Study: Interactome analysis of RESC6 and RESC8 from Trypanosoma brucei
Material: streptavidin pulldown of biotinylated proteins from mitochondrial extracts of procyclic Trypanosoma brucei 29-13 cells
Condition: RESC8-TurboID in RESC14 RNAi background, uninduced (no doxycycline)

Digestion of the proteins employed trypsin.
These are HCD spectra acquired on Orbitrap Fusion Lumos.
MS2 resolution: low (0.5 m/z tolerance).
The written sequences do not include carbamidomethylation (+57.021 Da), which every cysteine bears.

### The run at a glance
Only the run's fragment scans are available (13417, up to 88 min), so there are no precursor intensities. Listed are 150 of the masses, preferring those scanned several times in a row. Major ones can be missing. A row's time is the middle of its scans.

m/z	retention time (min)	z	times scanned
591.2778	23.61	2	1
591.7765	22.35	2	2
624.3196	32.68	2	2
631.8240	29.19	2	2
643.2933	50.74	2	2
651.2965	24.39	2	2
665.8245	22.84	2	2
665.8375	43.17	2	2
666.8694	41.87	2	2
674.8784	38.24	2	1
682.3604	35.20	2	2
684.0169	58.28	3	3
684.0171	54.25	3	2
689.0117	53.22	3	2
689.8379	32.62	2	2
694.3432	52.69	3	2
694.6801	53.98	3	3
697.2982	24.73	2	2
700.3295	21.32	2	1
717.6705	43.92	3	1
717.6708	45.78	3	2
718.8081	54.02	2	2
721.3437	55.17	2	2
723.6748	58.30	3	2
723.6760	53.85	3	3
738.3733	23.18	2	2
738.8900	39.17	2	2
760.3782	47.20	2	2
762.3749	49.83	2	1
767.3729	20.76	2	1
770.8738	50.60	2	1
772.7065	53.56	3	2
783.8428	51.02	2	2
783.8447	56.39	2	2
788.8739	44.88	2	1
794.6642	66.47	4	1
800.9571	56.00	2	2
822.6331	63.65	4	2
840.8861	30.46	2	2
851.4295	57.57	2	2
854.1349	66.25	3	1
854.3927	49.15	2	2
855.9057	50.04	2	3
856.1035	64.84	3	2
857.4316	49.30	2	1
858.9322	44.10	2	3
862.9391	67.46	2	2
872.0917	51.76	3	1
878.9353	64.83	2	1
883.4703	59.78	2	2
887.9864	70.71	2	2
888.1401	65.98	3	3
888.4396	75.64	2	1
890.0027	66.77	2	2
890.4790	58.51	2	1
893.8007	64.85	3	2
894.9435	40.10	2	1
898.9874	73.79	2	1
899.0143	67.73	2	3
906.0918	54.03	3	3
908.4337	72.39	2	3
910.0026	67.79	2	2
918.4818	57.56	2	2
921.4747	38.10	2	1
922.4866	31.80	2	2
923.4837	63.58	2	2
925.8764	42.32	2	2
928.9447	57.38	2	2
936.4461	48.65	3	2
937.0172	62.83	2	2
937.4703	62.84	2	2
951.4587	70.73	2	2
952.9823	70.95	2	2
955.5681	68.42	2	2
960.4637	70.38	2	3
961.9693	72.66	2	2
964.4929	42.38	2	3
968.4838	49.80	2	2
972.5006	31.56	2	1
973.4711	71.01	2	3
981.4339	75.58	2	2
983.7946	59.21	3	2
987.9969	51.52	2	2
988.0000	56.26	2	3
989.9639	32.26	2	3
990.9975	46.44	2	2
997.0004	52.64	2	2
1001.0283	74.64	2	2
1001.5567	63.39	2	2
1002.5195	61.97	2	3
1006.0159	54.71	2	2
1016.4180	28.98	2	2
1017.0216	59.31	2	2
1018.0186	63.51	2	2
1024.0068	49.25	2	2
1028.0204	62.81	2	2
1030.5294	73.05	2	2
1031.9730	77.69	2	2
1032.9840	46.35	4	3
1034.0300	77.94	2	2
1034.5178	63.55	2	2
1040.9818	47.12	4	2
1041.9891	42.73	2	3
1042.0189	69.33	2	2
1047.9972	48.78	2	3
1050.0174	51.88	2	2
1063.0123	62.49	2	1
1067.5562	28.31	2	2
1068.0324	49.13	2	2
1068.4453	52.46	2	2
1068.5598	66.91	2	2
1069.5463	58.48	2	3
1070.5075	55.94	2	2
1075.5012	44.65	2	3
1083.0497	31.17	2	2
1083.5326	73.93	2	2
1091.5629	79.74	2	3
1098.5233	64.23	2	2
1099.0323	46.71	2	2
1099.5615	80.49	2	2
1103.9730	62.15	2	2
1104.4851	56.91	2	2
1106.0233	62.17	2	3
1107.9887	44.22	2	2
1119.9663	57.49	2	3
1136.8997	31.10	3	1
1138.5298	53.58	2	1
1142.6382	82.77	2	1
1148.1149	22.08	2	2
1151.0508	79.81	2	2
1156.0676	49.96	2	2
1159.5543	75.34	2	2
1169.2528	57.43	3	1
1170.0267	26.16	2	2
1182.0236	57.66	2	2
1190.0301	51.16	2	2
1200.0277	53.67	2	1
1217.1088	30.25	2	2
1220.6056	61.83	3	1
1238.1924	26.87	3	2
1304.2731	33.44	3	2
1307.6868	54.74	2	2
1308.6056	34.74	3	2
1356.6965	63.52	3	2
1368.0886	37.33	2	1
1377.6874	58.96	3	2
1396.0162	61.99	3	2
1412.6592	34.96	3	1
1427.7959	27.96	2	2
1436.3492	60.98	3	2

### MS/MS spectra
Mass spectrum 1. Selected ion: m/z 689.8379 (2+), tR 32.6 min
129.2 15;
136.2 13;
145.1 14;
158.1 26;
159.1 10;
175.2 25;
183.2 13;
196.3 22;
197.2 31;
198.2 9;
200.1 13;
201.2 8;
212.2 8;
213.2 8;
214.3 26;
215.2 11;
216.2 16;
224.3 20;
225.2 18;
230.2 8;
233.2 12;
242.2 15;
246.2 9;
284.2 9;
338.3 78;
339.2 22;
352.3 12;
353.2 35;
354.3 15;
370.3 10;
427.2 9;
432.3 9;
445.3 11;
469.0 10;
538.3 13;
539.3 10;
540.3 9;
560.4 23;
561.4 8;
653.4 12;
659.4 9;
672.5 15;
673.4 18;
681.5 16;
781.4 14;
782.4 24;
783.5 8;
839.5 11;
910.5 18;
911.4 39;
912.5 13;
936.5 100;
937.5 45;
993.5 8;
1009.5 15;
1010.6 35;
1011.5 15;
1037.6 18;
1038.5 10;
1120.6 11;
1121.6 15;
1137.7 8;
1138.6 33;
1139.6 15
Matched peaks:
175.2,y1 +R
338.3,y2 +Y
538.3,y4 +AE
781.4,y6 +NE
910.5,y7 +E
1009.5,y8 +V
1137.7,y9 +Q
242.2,b2 +QL
370.3,b3 +Q
158.1,y1-NH3
1120.6,y9-NH3
224.3,b2-H2O
352.3,b3-H2O
353.2,b3-NH3
214.3,a2
136.2,imm(Y)
Likeliest peptide: QLQVENEAEYR 99%
From: NADH dehydrogenase [ubiquinone] 1 alpha subcomplex assembly factor 3 (Tb11.01.1500, Q383V4)

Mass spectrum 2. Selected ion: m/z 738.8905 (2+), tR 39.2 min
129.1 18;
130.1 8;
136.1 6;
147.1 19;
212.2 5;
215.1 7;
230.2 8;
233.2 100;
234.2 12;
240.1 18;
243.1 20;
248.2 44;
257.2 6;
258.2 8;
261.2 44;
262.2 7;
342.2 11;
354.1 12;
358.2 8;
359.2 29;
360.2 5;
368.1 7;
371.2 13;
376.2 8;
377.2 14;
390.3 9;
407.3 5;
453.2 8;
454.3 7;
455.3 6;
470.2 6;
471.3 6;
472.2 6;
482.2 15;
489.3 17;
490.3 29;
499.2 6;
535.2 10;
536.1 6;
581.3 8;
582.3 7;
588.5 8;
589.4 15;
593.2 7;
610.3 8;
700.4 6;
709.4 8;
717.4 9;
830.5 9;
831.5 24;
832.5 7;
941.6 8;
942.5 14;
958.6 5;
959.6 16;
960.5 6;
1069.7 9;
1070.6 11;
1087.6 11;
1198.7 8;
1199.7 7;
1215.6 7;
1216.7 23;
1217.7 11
Matched peaks:
147.1,y1 +K
248.2,y2 +T
377.2,y3 +E
490.3,y4 +L
589.4,y5 +V
717.4,y6 +Q
831.5,y7 +N
959.6,y8 +Q
1087.6,y9 +Q
1216.7,y10 +E
261.2,b2 +FL
390.3,b3 +E
129.1,y1-H2O
230.2,y2-H2O
472.2,y4-H2O
700.4,y6-NH3
407.3,y7-H2O^2
941.6,y8-H2O
942.5,y8-NH3
471.3,y8-H2O^2
1069.7,y9-H2O
1070.6,y9-NH3
1198.7,y10-H2O
243.1,b2-H2O
233.2,a2
359.2,y3-H2O or y6^2
832.5,y7+i
960.5,y8+i
1217.7,y10+i
Likeliest peptide: FLEQQNQVLETK 99%

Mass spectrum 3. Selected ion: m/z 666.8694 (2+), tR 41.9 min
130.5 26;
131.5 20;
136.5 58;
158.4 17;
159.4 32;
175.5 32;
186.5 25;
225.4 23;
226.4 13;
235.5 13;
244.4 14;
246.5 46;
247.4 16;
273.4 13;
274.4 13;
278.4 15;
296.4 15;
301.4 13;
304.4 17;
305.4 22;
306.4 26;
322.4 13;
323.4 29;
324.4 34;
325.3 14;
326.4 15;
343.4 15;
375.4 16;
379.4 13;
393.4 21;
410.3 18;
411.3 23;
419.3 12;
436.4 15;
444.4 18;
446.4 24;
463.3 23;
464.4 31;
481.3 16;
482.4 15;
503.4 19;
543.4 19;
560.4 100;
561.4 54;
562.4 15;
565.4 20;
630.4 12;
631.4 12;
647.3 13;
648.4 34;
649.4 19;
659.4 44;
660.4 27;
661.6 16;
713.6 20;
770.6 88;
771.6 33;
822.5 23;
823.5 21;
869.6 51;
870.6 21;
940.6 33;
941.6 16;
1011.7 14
Matched peaks:
246.5,y2 +AR
343.4,y3 +P
444.4,y4 +T
543.4,y5 +V
713.6,y7 +GL
770.6,y8 +G
869.6,y9 +V
940.6,y10 +A
1011.7,y11 +A
322.4,b3 +YGT
393.4,b4 +A
464.4,b5 +A
375.4,b4-H2O
446.4,b5-H2O
659.4,b8-H2O
436.4,a5
771.6,y8+i
870.6,y9+i
941.6,y10+i
Likeliest peptide: YGTAAVGGLVTPAR 99%
From: 60S ribosomal protein L13 (Tb03.3K10.380, Q57V55)

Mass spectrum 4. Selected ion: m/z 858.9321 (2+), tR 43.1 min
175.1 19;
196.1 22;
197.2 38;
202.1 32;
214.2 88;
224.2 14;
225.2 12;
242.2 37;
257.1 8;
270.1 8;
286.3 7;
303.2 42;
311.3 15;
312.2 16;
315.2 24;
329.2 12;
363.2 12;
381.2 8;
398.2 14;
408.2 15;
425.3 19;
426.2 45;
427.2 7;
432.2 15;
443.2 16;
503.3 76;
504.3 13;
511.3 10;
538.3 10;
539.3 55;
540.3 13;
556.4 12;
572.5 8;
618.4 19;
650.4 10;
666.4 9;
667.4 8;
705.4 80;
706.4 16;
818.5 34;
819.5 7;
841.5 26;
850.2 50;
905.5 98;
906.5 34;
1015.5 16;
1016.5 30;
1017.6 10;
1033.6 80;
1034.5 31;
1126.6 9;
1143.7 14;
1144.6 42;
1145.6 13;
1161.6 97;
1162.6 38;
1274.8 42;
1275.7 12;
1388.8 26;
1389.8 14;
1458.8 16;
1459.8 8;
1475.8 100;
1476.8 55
Matched peaks:
175.1,y1 +R
303.2,y2 +Q
432.2,y3 +E
503.3,y4 +A
618.4,y5 +D
705.4,y6 +S
818.5,y7 +I
905.5,y8 +S
1033.6,y9 +Q
1161.6,y10 +Q
1274.8,y11 +L
1388.8,y12 +N
1475.8,y13 +S
242.2,b2 +QI
329.2,b3 +S
443.2,b4 +N
556.4,b5 +L
286.3,y2-NH3
1015.5,y9-H2O
1143.7,y10-H2O
572.5,y10-H2O^2
1458.8,y13-NH3
224.2,b2-H2O
311.3,b3-H2O
312.2,b3-NH3
425.3,b4-H2O
426.2,b4-NH3
538.3,b5-H2O
539.3,b5-NH3
666.4,b6-H2O
214.2,a2
850.2,p-H2O^2
427.2,b4-NH3+i
504.3,y4+i
540.3,b5-NH3+i
706.4,y6+i
819.5,y7+i
906.5,y8+i
1034.5,y9+i
1162.6,y10+i
1275.7,y11+i
1389.8,y12+i
1459.8,y13-NH3+i
1476.8,y13+i
Likeliest peptide: QISNLQQSISDAEQR 99%
From: Keratin, type II cytoskeletal 1 (KRT1, P04264, Homo sapiens) (or a close relative), a common contaminant

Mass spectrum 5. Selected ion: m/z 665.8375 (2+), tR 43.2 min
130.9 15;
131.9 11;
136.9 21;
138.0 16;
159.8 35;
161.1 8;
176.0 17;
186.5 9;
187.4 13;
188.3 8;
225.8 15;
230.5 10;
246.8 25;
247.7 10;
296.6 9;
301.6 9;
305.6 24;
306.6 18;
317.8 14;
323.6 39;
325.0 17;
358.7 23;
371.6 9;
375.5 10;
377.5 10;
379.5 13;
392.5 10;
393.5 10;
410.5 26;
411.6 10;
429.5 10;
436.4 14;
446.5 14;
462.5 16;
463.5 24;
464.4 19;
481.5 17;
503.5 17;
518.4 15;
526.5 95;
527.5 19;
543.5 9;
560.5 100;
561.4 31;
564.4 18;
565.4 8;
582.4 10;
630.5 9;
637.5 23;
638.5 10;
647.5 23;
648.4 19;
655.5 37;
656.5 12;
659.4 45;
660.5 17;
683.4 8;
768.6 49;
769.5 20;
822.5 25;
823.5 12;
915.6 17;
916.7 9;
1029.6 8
Matched peaks:
429.5,y5
526.5,y6 +P
655.5,y7 +E
768.6,y8 +L
915.6,y9 +F
1029.6,y10 +N
187.4,b2 +VS
637.5,y7-H2O
659.4,b6-NH3
527.5,y6+i
638.5,y7-H2O+i
656.5,y7+i
660.5,b6-NH3+i
769.5,y8+i
916.7,y9+i
Likeliest peptide: VSDNFLEPAGGPK 99%
From: Uncharacterized protein (Tb09.160.1790, Q38FL2)

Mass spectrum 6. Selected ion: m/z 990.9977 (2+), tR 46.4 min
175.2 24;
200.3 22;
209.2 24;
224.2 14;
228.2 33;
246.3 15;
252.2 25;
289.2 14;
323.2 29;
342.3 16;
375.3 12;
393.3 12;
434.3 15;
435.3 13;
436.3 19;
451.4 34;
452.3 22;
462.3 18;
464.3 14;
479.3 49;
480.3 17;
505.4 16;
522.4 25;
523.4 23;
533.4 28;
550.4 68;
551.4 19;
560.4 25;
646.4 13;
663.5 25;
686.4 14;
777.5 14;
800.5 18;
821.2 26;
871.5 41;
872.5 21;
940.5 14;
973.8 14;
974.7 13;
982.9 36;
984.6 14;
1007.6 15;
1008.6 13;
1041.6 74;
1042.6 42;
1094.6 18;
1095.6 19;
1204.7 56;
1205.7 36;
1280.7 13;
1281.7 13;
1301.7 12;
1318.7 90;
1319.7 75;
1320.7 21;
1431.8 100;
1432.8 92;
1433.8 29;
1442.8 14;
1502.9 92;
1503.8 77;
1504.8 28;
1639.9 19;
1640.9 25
Matched peaks:
175.2,y1 +R
289.2,y2 +N
452.3,y3 +Y
523.4,y4 +A
686.4,y5 +Y
800.5,y6 +N
871.5,y7 +A
984.6,y8 +I
1041.6,y9 +G
1204.7,y10 +Y
1318.7,y11 +N
1431.8,y12 +L
1502.9,y13 +A
1639.9,y14 +H
228.2,b2 +NL
342.3,b3 +N
479.3,b4 +H
550.4,b5 +A
663.5,b6 +L
777.5,b7 +N
940.5,b8 +Y
434.3,y3-H2O
505.4,y4-H2O
1301.7,y11-NH3
462.3,b4-NH3
533.4,b5-NH3
646.4,b6-NH3
200.3,a2
451.4,a4
522.4,a5
480.3,b4+i
551.4,b5+i
872.5,y7+i
1042.6,y9+i
1205.7,y10+i
1319.7,y11+i
1432.8,y12+i
1503.8,y13+i
Likeliest peptide: NLNHALNYGIANYAYNR 99%
From: Uncharacterized protein (30M24.380, Q586P5)

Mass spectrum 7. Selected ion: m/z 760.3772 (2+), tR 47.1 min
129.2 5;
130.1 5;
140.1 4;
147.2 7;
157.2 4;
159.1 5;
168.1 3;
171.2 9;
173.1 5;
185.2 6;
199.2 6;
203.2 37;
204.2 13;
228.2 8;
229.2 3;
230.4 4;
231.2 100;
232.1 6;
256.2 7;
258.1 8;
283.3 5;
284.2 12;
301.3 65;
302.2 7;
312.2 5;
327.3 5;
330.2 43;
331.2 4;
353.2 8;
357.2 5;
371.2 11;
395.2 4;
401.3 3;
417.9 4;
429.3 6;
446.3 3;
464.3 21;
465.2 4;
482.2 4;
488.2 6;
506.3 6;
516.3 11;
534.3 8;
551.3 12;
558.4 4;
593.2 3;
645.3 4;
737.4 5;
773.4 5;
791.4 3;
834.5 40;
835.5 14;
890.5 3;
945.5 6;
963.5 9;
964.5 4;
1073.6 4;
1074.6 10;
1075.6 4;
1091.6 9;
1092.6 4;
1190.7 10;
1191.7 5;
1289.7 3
Matched peaks:
147.2,y1 +K
204.2,y2 +G
301.3,y3 +P
464.3,y4 +Y
551.3,y5 +S
737.4,y6 +W
834.5,y7 +P
417.9,y7^2
963.5,y8 +E
1091.6,y9 +Q
1190.7,y10 +V
1289.7,y11 +V
231.2,b2 +TE
330.2,b3 +V
429.3,b4 +V
129.2,y1-H2O
283.3,y3-H2O
284.2,y3-NH3
446.3,y4-H2O
534.3,y5-NH3
945.5,y8-H2O
1073.6,y9-H2O
1074.6,y9-NH3
312.2,b3-H2O
203.2,a2
401.3,a4
159.1,imm(W)
465.2,y4+i
835.5,y7+i
964.5,y8+i
1075.6,y9-NH3+i
1092.6,y9+i
Likeliest peptide: TEVVQEPWSYPGK 99%
From: Uncharacterized protein (TB927.1.4230, Q4GYF5)

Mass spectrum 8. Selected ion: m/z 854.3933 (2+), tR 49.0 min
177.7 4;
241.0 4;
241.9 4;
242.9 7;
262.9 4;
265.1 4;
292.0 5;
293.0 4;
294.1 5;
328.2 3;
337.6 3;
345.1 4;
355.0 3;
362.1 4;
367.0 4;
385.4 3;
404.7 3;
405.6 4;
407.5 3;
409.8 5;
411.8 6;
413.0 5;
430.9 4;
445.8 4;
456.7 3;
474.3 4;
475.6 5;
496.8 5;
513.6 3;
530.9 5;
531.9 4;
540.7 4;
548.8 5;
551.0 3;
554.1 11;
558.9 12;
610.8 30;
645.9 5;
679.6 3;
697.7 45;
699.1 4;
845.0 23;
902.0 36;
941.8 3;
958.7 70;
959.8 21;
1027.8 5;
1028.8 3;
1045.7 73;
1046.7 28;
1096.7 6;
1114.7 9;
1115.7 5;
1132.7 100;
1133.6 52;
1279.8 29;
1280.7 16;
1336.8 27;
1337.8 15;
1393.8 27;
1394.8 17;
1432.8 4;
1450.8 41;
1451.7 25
Matched peaks:
958.7,y10
1045.7,y11 +S
1132.7,y12 +S
1279.8,y13 +F
1336.8,y14 +G
1393.8,y15 +G
697.7,y15^2
1450.8,y16 +G
679.6,y7-H2O
1027.8,y11-H2O
1114.7,y12-H2O
1432.8,y16-H2O
959.8,y10+i
1028.8,y11-H2O+i
1046.7,y11+i
1133.6,y12+i
1280.7,y13+i
1337.8,y14+i
1394.8,y15+i
1451.7,y16+i
Likeliest peptide: GSLGGGFSSGGFSGGSFSR 90%
From: Keratin, type I cytoskeletal 10 (KRT10, P13645, Homo sapiens) (or a close relative), a common contaminant

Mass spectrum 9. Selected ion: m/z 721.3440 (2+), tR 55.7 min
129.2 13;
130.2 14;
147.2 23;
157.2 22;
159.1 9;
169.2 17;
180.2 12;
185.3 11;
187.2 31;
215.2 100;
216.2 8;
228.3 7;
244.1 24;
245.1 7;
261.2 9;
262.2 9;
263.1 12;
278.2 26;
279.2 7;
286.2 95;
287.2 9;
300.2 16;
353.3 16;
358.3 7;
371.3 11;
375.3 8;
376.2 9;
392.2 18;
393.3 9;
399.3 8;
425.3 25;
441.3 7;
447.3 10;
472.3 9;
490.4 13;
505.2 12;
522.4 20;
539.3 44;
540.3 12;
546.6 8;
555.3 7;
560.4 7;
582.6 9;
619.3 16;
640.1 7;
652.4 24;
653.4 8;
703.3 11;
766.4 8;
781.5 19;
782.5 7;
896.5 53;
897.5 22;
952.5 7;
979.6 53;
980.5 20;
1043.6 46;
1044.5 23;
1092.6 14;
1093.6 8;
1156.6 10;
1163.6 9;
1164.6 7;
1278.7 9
Matched peaks:
147.2,y1 +K
278.2,y2 +M
425.3,y3 +F
539.3,y4 +N
652.4,y5 +I
781.5,y6 +E
896.5,y7 +D
1043.6,y8 +M(ox)
1156.6,y9 +L
215.2,b2 +VD
286.2,b3 +A
399.3,b4 +L
1164.6,b10
129.2,y1-H2O
130.2,y1-NH3
261.2,y2-NH3
1278.7,b11-NH3
187.2,a2
371.3,a4
522.4,y8^2 or y4-NH3
540.3,y4+i
653.4,y5+i
782.5,y6+i
897.5,y7+i
1044.5,y8+i
Likeliest peptide: VDALM(ox)DEINFMK 99%
From: Keratin, type II cytoskeletal 5 (KRT5, P13647, Homo sapiens) (or a close relative), a common contaminant

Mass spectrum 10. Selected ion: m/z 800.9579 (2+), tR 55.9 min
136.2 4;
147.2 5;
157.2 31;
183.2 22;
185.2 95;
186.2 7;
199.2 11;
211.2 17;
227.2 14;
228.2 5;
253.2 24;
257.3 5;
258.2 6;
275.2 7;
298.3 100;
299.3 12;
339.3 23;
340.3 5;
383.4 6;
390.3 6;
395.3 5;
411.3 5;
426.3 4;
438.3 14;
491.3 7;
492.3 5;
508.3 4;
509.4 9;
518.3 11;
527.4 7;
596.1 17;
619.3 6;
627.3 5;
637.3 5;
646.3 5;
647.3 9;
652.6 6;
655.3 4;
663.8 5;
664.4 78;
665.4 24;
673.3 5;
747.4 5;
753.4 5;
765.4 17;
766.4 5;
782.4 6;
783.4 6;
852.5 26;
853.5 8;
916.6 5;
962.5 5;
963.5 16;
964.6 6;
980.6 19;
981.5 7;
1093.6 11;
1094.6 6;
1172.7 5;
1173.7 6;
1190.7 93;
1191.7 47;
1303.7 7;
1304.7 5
Matched peaks:
147.2,y1 +K
275.2,y2 +Q
438.3,y3 +Y
664.4,y5 +PE
765.4,y6 +T
852.5,y7 +S
980.6,y8 +Q
1093.6,y9 +L
1190.7,y10 +P
596.1,y10^2
1303.7,y11 +L
652.6,y11^2
185.2,b2 +AL
298.3,b3 +L
411.3,b4 +L
508.3,b5 +P
257.3,y2-H2O
258.2,y2-NH3
646.3,y5-H2O
647.3,y5-NH3
747.4,y6-H2O
962.5,y8-H2O
963.5,y8-NH3
1172.7,y10-H2O
1173.7,y10-NH3
157.2,a2
383.4,a4
136.2,imm(Y)
665.4,y5+i
766.4,y6+i
853.5,y7+i
964.6,y8-NH3+i
981.5,y8+i
1094.6,y9+i
1191.7,y10+i
1304.7,y11+i
Likeliest peptide: ALLLPLQSTPEYQK 99%
From: Kinteoplast poly(A) polymerase complex 1 subunit (Tb11.01.7510, Q381K1)

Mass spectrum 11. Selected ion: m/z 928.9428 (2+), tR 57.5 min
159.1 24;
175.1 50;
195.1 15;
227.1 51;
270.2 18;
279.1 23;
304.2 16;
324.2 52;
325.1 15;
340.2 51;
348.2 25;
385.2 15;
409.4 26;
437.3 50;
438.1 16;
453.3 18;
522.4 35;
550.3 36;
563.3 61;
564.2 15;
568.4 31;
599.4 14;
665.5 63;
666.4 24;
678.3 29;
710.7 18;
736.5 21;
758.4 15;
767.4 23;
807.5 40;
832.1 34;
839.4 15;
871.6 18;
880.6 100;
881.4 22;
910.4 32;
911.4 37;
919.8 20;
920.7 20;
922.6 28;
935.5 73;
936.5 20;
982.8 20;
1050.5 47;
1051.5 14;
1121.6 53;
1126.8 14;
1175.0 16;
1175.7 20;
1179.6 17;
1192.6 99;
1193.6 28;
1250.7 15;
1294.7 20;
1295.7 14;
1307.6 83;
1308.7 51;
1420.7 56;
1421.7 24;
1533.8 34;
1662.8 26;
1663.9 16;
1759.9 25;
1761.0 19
Matched peaks:
175.1,y1 +R
304.2,y2 +E
563.3,y4 +QM
678.3,y5 +D
935.5,y7 +KE
1050.5,y8 +D
1121.6,y9 +A
1192.6,y10 +A
1307.6,y11 +D
1420.7,y12 +L
1533.8,y13 +L
767.4,y13^2
1662.8,y14 +E
832.1,y14^2
1759.9,y15 +P
880.6,y15^2
195.1,b2 +PP
324.2,b3 +E
437.3,b4 +L
550.3,b5 +L
665.5,b6 +D
736.5,b7 +A
922.6,b9 +AD
1179.6,b11 +KE
1294.7,b12 +D
758.4,y13-H2O^2
871.6,y15-H2O^2
409.4,a4
522.4,a5
807.5,b8 or y6
919.8,p-H2O^2
438.1,b4+i
564.2,y4+i
666.4,b6+i
936.5,y7+i
1051.5,y8+i
1193.6,y10+i
1295.7,b12+i
1308.7,y11+i
1421.7,y12+i
1663.9,y14+i
1761.0,y15+i
Likeliest peptide: PPELLDAADKEDQMER 99%
From: Acetyl-CoA carboxylase, putative (Tb08.10K10.720, Q57YR7)

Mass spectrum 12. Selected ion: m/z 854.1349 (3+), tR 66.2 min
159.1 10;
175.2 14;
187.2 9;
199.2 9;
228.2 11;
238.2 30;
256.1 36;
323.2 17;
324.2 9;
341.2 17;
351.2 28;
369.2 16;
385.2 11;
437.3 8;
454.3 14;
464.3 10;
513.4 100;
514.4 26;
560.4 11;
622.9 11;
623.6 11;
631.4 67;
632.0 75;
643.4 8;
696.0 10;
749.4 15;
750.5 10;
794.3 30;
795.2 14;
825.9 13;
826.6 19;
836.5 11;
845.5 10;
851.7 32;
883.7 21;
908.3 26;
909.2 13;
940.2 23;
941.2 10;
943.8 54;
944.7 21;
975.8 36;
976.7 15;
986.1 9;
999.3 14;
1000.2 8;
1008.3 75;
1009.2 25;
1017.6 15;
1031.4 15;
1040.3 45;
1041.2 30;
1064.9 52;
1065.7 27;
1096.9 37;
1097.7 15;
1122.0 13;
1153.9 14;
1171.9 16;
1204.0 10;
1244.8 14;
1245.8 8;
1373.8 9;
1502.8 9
Matched peaks:
175.2,y1 +R
385.2,y3 +PL
513.4,y4 +K
631.4,y11^2
696.0,y12^2 +E
825.9,y14^2 +M(ox)L
883.7,y15^2 +D
940.2,y16^2 +L
975.8,y17^2 +A
1040.3,y18^2 +E
1096.9,y19^2 +L
1204.0,y21^2 +TL
256.1,b3 +GPT
369.2,b4 +L
1373.8,y12-NH3
238.2,b3-H2O
351.2,b4-H2O
228.2,a3
341.2,a4
454.3,a5
464.3,b5-H2O or y12^3
514.4,y4+i
Likeliest peptide: GPTLLEALDM(ox)LEPPVRPSDKPLR 99%
From: Elongation factor 1-alpha 1 (TEF1, P86934)

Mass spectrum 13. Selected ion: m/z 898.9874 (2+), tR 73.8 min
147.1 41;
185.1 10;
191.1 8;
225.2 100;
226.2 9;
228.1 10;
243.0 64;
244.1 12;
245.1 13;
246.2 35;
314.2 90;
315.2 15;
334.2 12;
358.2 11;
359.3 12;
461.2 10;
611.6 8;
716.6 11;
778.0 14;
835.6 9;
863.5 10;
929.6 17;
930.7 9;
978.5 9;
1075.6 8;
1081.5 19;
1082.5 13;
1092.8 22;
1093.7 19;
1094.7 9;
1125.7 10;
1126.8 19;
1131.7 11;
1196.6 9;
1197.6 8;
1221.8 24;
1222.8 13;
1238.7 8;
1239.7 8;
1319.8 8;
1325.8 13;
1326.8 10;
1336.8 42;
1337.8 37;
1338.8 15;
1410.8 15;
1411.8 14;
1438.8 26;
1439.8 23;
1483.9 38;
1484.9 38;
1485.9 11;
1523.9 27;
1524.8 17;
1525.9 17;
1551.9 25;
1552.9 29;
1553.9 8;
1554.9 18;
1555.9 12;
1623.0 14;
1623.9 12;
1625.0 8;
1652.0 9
Matched peaks:
147.1,y1 +K
246.2,y2 +V
359.3,y3 +L
716.6,y6 +PFL
929.6,y8 +GR
1092.8,y9 +Y
1221.8,y10 +E
611.6,y10^2
1336.8,y11 +D
1483.9,y12 +F
1554.9,y13 +A
778.0,y13^2
243.0,b2 +(ac)-SL
314.2,b3 +A
461.2,b4 +F
1081.5,b9
1325.8,b11 +PF
1438.8,b12 +L
1551.9,b13 +L
1075.6,y9-NH3
1319.8,y11-NH3
225.2,b2-H2O
1410.8,a12
1523.9,a13
1623.0,a14
930.7,y8+i
1082.5,b9+i
1093.7,y9+i
1222.8,y10+i
1326.8,b11+i
1337.8,y11+i
1439.8,b12+i
1484.9,y12+i
1552.9,b13+i
1555.9,y13+i
Likeliest peptide: (ac)-SLAFDEYGRPFLLVK 99%
From: T-complex protein 1 subunit epsilon (Tb11.01.5860, Q382B2)

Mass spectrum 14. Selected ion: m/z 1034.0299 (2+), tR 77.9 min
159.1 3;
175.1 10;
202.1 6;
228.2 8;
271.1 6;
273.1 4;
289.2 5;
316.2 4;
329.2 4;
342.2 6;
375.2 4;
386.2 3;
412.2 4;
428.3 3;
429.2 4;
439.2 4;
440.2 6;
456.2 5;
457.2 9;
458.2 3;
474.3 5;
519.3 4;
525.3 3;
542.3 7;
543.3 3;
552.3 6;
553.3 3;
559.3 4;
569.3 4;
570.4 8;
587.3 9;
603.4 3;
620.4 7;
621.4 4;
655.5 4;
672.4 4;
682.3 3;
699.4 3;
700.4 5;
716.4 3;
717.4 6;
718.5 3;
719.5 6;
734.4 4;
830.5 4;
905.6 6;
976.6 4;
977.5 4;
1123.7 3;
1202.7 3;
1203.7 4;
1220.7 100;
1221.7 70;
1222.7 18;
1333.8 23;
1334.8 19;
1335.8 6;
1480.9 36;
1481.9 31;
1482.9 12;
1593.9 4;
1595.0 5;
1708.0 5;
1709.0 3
Matched peaks:
175.1,y1 +R
519.3,y5
620.4,y6 +T
719.5,y7 +V
905.6,y9 +SV
976.6,y10 +A
1123.7,y11 +F
1220.7,y12 +P
1333.8,y13 +L
1480.9,y14 +F
1593.9,y15 +I
1708.0,y16 +N
202.1,b2 +SN
289.2,b3 +S
474.3,b5 +AN
587.3,b6 +I
734.4,b7 +F
273.1,y2-NH3
603.4,y6-NH3
1202.7,y12-H2O
1203.7,y12-NH3
271.1,b3-H2O
342.2,b4-H2O
456.2,b5-H2O
457.2,b5-NH3
569.3,b6-H2O
570.4,b6-NH3
716.4,b7-H2O
717.4,b7-NH3
830.5,b8-NH3
559.3,a6
458.2,b5-NH3+i
718.5,b7-NH3+i
1221.7,y12+i
1334.8,y13+i
1481.9,y14+i
1595.0,y15+i
1709.0,y16+i
Likeliest peptide: SNSANIFLPFASVVTGTADR 99%
From: RNA-editing complex protein MP81 (25N14.30, Q586L9)

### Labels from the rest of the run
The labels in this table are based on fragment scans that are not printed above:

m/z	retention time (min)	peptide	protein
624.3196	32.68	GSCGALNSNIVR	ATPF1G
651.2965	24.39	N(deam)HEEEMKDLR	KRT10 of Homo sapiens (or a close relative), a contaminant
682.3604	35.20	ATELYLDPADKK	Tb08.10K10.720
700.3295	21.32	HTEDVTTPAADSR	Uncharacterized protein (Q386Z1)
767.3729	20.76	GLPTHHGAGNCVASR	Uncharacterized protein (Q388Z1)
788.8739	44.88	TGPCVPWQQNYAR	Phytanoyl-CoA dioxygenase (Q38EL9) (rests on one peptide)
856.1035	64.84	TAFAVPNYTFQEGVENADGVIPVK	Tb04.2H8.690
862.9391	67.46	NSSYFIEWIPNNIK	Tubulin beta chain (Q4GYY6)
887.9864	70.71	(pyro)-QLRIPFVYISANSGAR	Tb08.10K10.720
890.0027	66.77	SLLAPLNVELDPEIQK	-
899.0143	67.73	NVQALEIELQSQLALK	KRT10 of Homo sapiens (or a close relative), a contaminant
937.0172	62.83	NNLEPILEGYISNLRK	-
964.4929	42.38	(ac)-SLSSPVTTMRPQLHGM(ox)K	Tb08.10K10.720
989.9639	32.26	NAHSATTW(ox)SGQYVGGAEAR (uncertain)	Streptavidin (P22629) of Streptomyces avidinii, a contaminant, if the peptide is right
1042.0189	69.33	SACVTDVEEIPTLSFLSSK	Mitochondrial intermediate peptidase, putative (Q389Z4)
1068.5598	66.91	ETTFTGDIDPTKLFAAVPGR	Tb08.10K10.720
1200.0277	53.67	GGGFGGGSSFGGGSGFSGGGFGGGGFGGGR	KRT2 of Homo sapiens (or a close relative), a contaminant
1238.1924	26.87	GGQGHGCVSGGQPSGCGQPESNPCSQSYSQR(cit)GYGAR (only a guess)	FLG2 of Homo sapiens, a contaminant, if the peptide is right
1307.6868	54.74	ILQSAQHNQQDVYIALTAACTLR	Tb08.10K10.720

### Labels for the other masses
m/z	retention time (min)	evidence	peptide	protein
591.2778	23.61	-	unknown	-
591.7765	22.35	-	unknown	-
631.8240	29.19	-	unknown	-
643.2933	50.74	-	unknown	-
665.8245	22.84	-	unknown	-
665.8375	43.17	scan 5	VSDNFLEPAGGPK	Uncharacterized protein (Q38FL2)
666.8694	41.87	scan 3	YGTAAVGGLVTPAR	Tb03.3K10.380
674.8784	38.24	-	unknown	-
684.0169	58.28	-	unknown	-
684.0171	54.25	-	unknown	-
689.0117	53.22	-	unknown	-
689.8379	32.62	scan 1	QLQVENEAEYR	NADH dehydrogenase [ubiquinone] 1 alpha subcomplex assembly factor 3 (Q383V4)
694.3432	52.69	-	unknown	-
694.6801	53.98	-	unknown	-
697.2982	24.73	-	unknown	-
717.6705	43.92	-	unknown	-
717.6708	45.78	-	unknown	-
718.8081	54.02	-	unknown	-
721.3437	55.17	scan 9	VDALM(ox)DEINFMK	KRT5 of Homo sapiens (or a close relative), a contaminant
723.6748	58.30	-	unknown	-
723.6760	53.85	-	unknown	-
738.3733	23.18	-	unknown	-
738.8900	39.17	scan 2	FLEQQNQVLETK	-
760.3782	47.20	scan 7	TEVVQEPWSYPGK	Uncharacterized protein (Q4GYF5)
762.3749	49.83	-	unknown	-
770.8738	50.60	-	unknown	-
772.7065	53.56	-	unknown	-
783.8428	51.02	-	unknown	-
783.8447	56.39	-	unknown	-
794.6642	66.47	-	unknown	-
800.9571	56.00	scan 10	ALLLPLQSTPEYQK	Kinteoplast poly(A) polymerase complex 1 subunit (Q381K1)
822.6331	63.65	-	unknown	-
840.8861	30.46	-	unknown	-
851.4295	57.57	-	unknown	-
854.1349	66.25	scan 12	GPTLLEALDM(ox)LEPPVRPSDKPLR	TEF1
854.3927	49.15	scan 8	GSLGGGFSSGGFSGGSFSR	KRT10 of Homo sapiens (or a close relative), a contaminant
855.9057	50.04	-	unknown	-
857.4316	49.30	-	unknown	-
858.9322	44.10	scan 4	QISNLQQSISDAEQR	KRT1 of Homo sapiens (or a close relative), a contaminant
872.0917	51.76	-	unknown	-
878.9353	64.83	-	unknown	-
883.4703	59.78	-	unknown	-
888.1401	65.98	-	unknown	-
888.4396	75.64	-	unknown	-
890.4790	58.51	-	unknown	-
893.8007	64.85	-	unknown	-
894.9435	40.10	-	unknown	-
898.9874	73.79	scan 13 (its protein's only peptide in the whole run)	(ac)-SLAFDEYGRPFLLVK	T-complex protein 1 subunit epsilon (Q382B2) (rests on one peptide)
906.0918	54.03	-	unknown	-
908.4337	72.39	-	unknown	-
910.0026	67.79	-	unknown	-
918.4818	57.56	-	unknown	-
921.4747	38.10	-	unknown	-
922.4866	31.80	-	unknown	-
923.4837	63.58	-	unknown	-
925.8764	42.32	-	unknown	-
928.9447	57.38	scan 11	PPELLDAADKEDQMER	Tb08.10K10.720
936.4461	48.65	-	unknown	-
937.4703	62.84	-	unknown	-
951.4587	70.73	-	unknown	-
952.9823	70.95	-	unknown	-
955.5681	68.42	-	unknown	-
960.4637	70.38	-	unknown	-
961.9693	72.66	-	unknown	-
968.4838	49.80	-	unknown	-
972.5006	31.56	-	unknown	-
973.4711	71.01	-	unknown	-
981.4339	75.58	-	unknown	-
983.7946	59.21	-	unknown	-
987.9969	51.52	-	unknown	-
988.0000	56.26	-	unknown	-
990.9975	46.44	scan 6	NLNHALNYGIANYAYNR	30M24.380
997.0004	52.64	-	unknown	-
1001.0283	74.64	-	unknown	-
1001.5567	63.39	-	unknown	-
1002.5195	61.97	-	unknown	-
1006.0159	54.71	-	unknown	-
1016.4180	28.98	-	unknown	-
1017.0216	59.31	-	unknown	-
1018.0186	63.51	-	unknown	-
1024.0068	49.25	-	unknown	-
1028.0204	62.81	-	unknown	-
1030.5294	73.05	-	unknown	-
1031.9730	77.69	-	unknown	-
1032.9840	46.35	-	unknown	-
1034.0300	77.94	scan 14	SNSANIFLPFASVVTGTADR	25N14.30
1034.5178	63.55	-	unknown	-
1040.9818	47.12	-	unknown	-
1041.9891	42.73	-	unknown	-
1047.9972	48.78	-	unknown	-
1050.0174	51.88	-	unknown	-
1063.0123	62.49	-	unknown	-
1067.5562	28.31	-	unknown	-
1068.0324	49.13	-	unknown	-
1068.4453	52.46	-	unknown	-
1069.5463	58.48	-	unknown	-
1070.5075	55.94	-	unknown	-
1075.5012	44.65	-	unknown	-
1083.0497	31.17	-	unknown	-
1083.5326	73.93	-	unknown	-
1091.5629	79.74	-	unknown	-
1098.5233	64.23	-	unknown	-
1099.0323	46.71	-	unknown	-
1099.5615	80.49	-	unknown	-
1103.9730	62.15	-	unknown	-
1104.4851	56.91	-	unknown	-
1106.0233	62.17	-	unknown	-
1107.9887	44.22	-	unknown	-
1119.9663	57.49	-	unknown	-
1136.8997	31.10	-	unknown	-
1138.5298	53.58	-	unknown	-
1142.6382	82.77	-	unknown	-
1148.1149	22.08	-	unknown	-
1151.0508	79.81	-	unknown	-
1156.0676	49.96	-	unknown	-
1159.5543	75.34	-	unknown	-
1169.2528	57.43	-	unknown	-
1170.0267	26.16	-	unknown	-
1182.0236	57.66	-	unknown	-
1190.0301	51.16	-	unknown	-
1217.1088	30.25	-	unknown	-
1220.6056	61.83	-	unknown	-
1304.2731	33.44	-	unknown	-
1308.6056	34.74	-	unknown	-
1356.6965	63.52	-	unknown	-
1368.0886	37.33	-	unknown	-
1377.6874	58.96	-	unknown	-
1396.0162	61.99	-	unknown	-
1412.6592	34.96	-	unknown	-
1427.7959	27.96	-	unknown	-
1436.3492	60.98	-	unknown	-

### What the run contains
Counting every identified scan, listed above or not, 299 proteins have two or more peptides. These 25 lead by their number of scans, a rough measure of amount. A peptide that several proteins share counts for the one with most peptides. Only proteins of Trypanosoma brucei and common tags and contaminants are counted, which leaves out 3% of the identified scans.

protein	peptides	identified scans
Streptavidin (P22629, Streptomyces avidinii), a common contaminant	47	430
Acetyl-CoA carboxylase, putative (Tb08.10K10.720, Q57YR7)	124	215
Keratin, type II cytoskeletal 1 (KRT1, P04264, Homo sapiens), a common contaminant	54	167
Keratin, type I cytoskeletal 10 (KRT10, P13645, Homo sapiens), a common contaminant	49	126
Keratin, type I cytoskeletal 9 (KRT9, P35527, Homo sapiens), a common contaminant	37	85
Keratin, type II cytoskeletal 2 epidermal (KRT2, P35908, Homo sapiens), a common contaminant	44	72
3-methylcrotonyl-CoA carboxylase, putative (Tb08.10K10.840, Q57YQ4)	24	59
Uncharacterized protein (30M24.380, Q586P5)	45	54
Uncharacterized protein (Tb11.39.0010, Q386X1)	33	47
Uncharacterized protein (Tb10.26.0630, Q389K6)	33	38
RNA-editing substrate-binding complex 8 protein HEAT repeats domain-containing protein (Tb10.6k15.0150, Q389W4)	24	37
Keratin, type II cytoskeletal 5 (KRT5, P13647, Homo sapiens), a common contaminant	30	35
Uncharacterized protein (Tb08.5H5.480, Q57UJ2)	31	32
Reiske iron-sulfur protein, mitochondrial (Tb09.211.4700, Q38D40)	17	32
Trypsin (P00761, Sus scrofa), a common contaminant	15	30
REH2 DRSM domain-containing protein (Tb03.26J7.370, Q580M1)	24	28
Keratin, type I cytoskeletal 14 (KRT14, P02533, Homo sapiens), a common contaminant	23	28
Uncharacterized protein (Tb10.389.1160, Q388Z1)	23	28
Complex 1 LYR protein domain-containing protein (Tb10.61.1790, Q388C0)	22	28
Tubulin beta chain (TB927.1.2330, Q4GYY6)	14	28
Tubulin alpha chain (TB927.1.2340, Q4GYY5)	19	27
Prokaryotic-type class I peptide chain release factors domain-containing protein (Tb10.70.7440, Q38CG3)	19	25
Hornerin (HRNR, Q86YZ3, Homo sapiens), a common contaminant	16	23
73 kDa paraflagellar rod protein (PFRC, Q26789)	19	22
NAD-specific glutamate dehydrogenase (Tb09.160.4310, Q38EX6)	19	22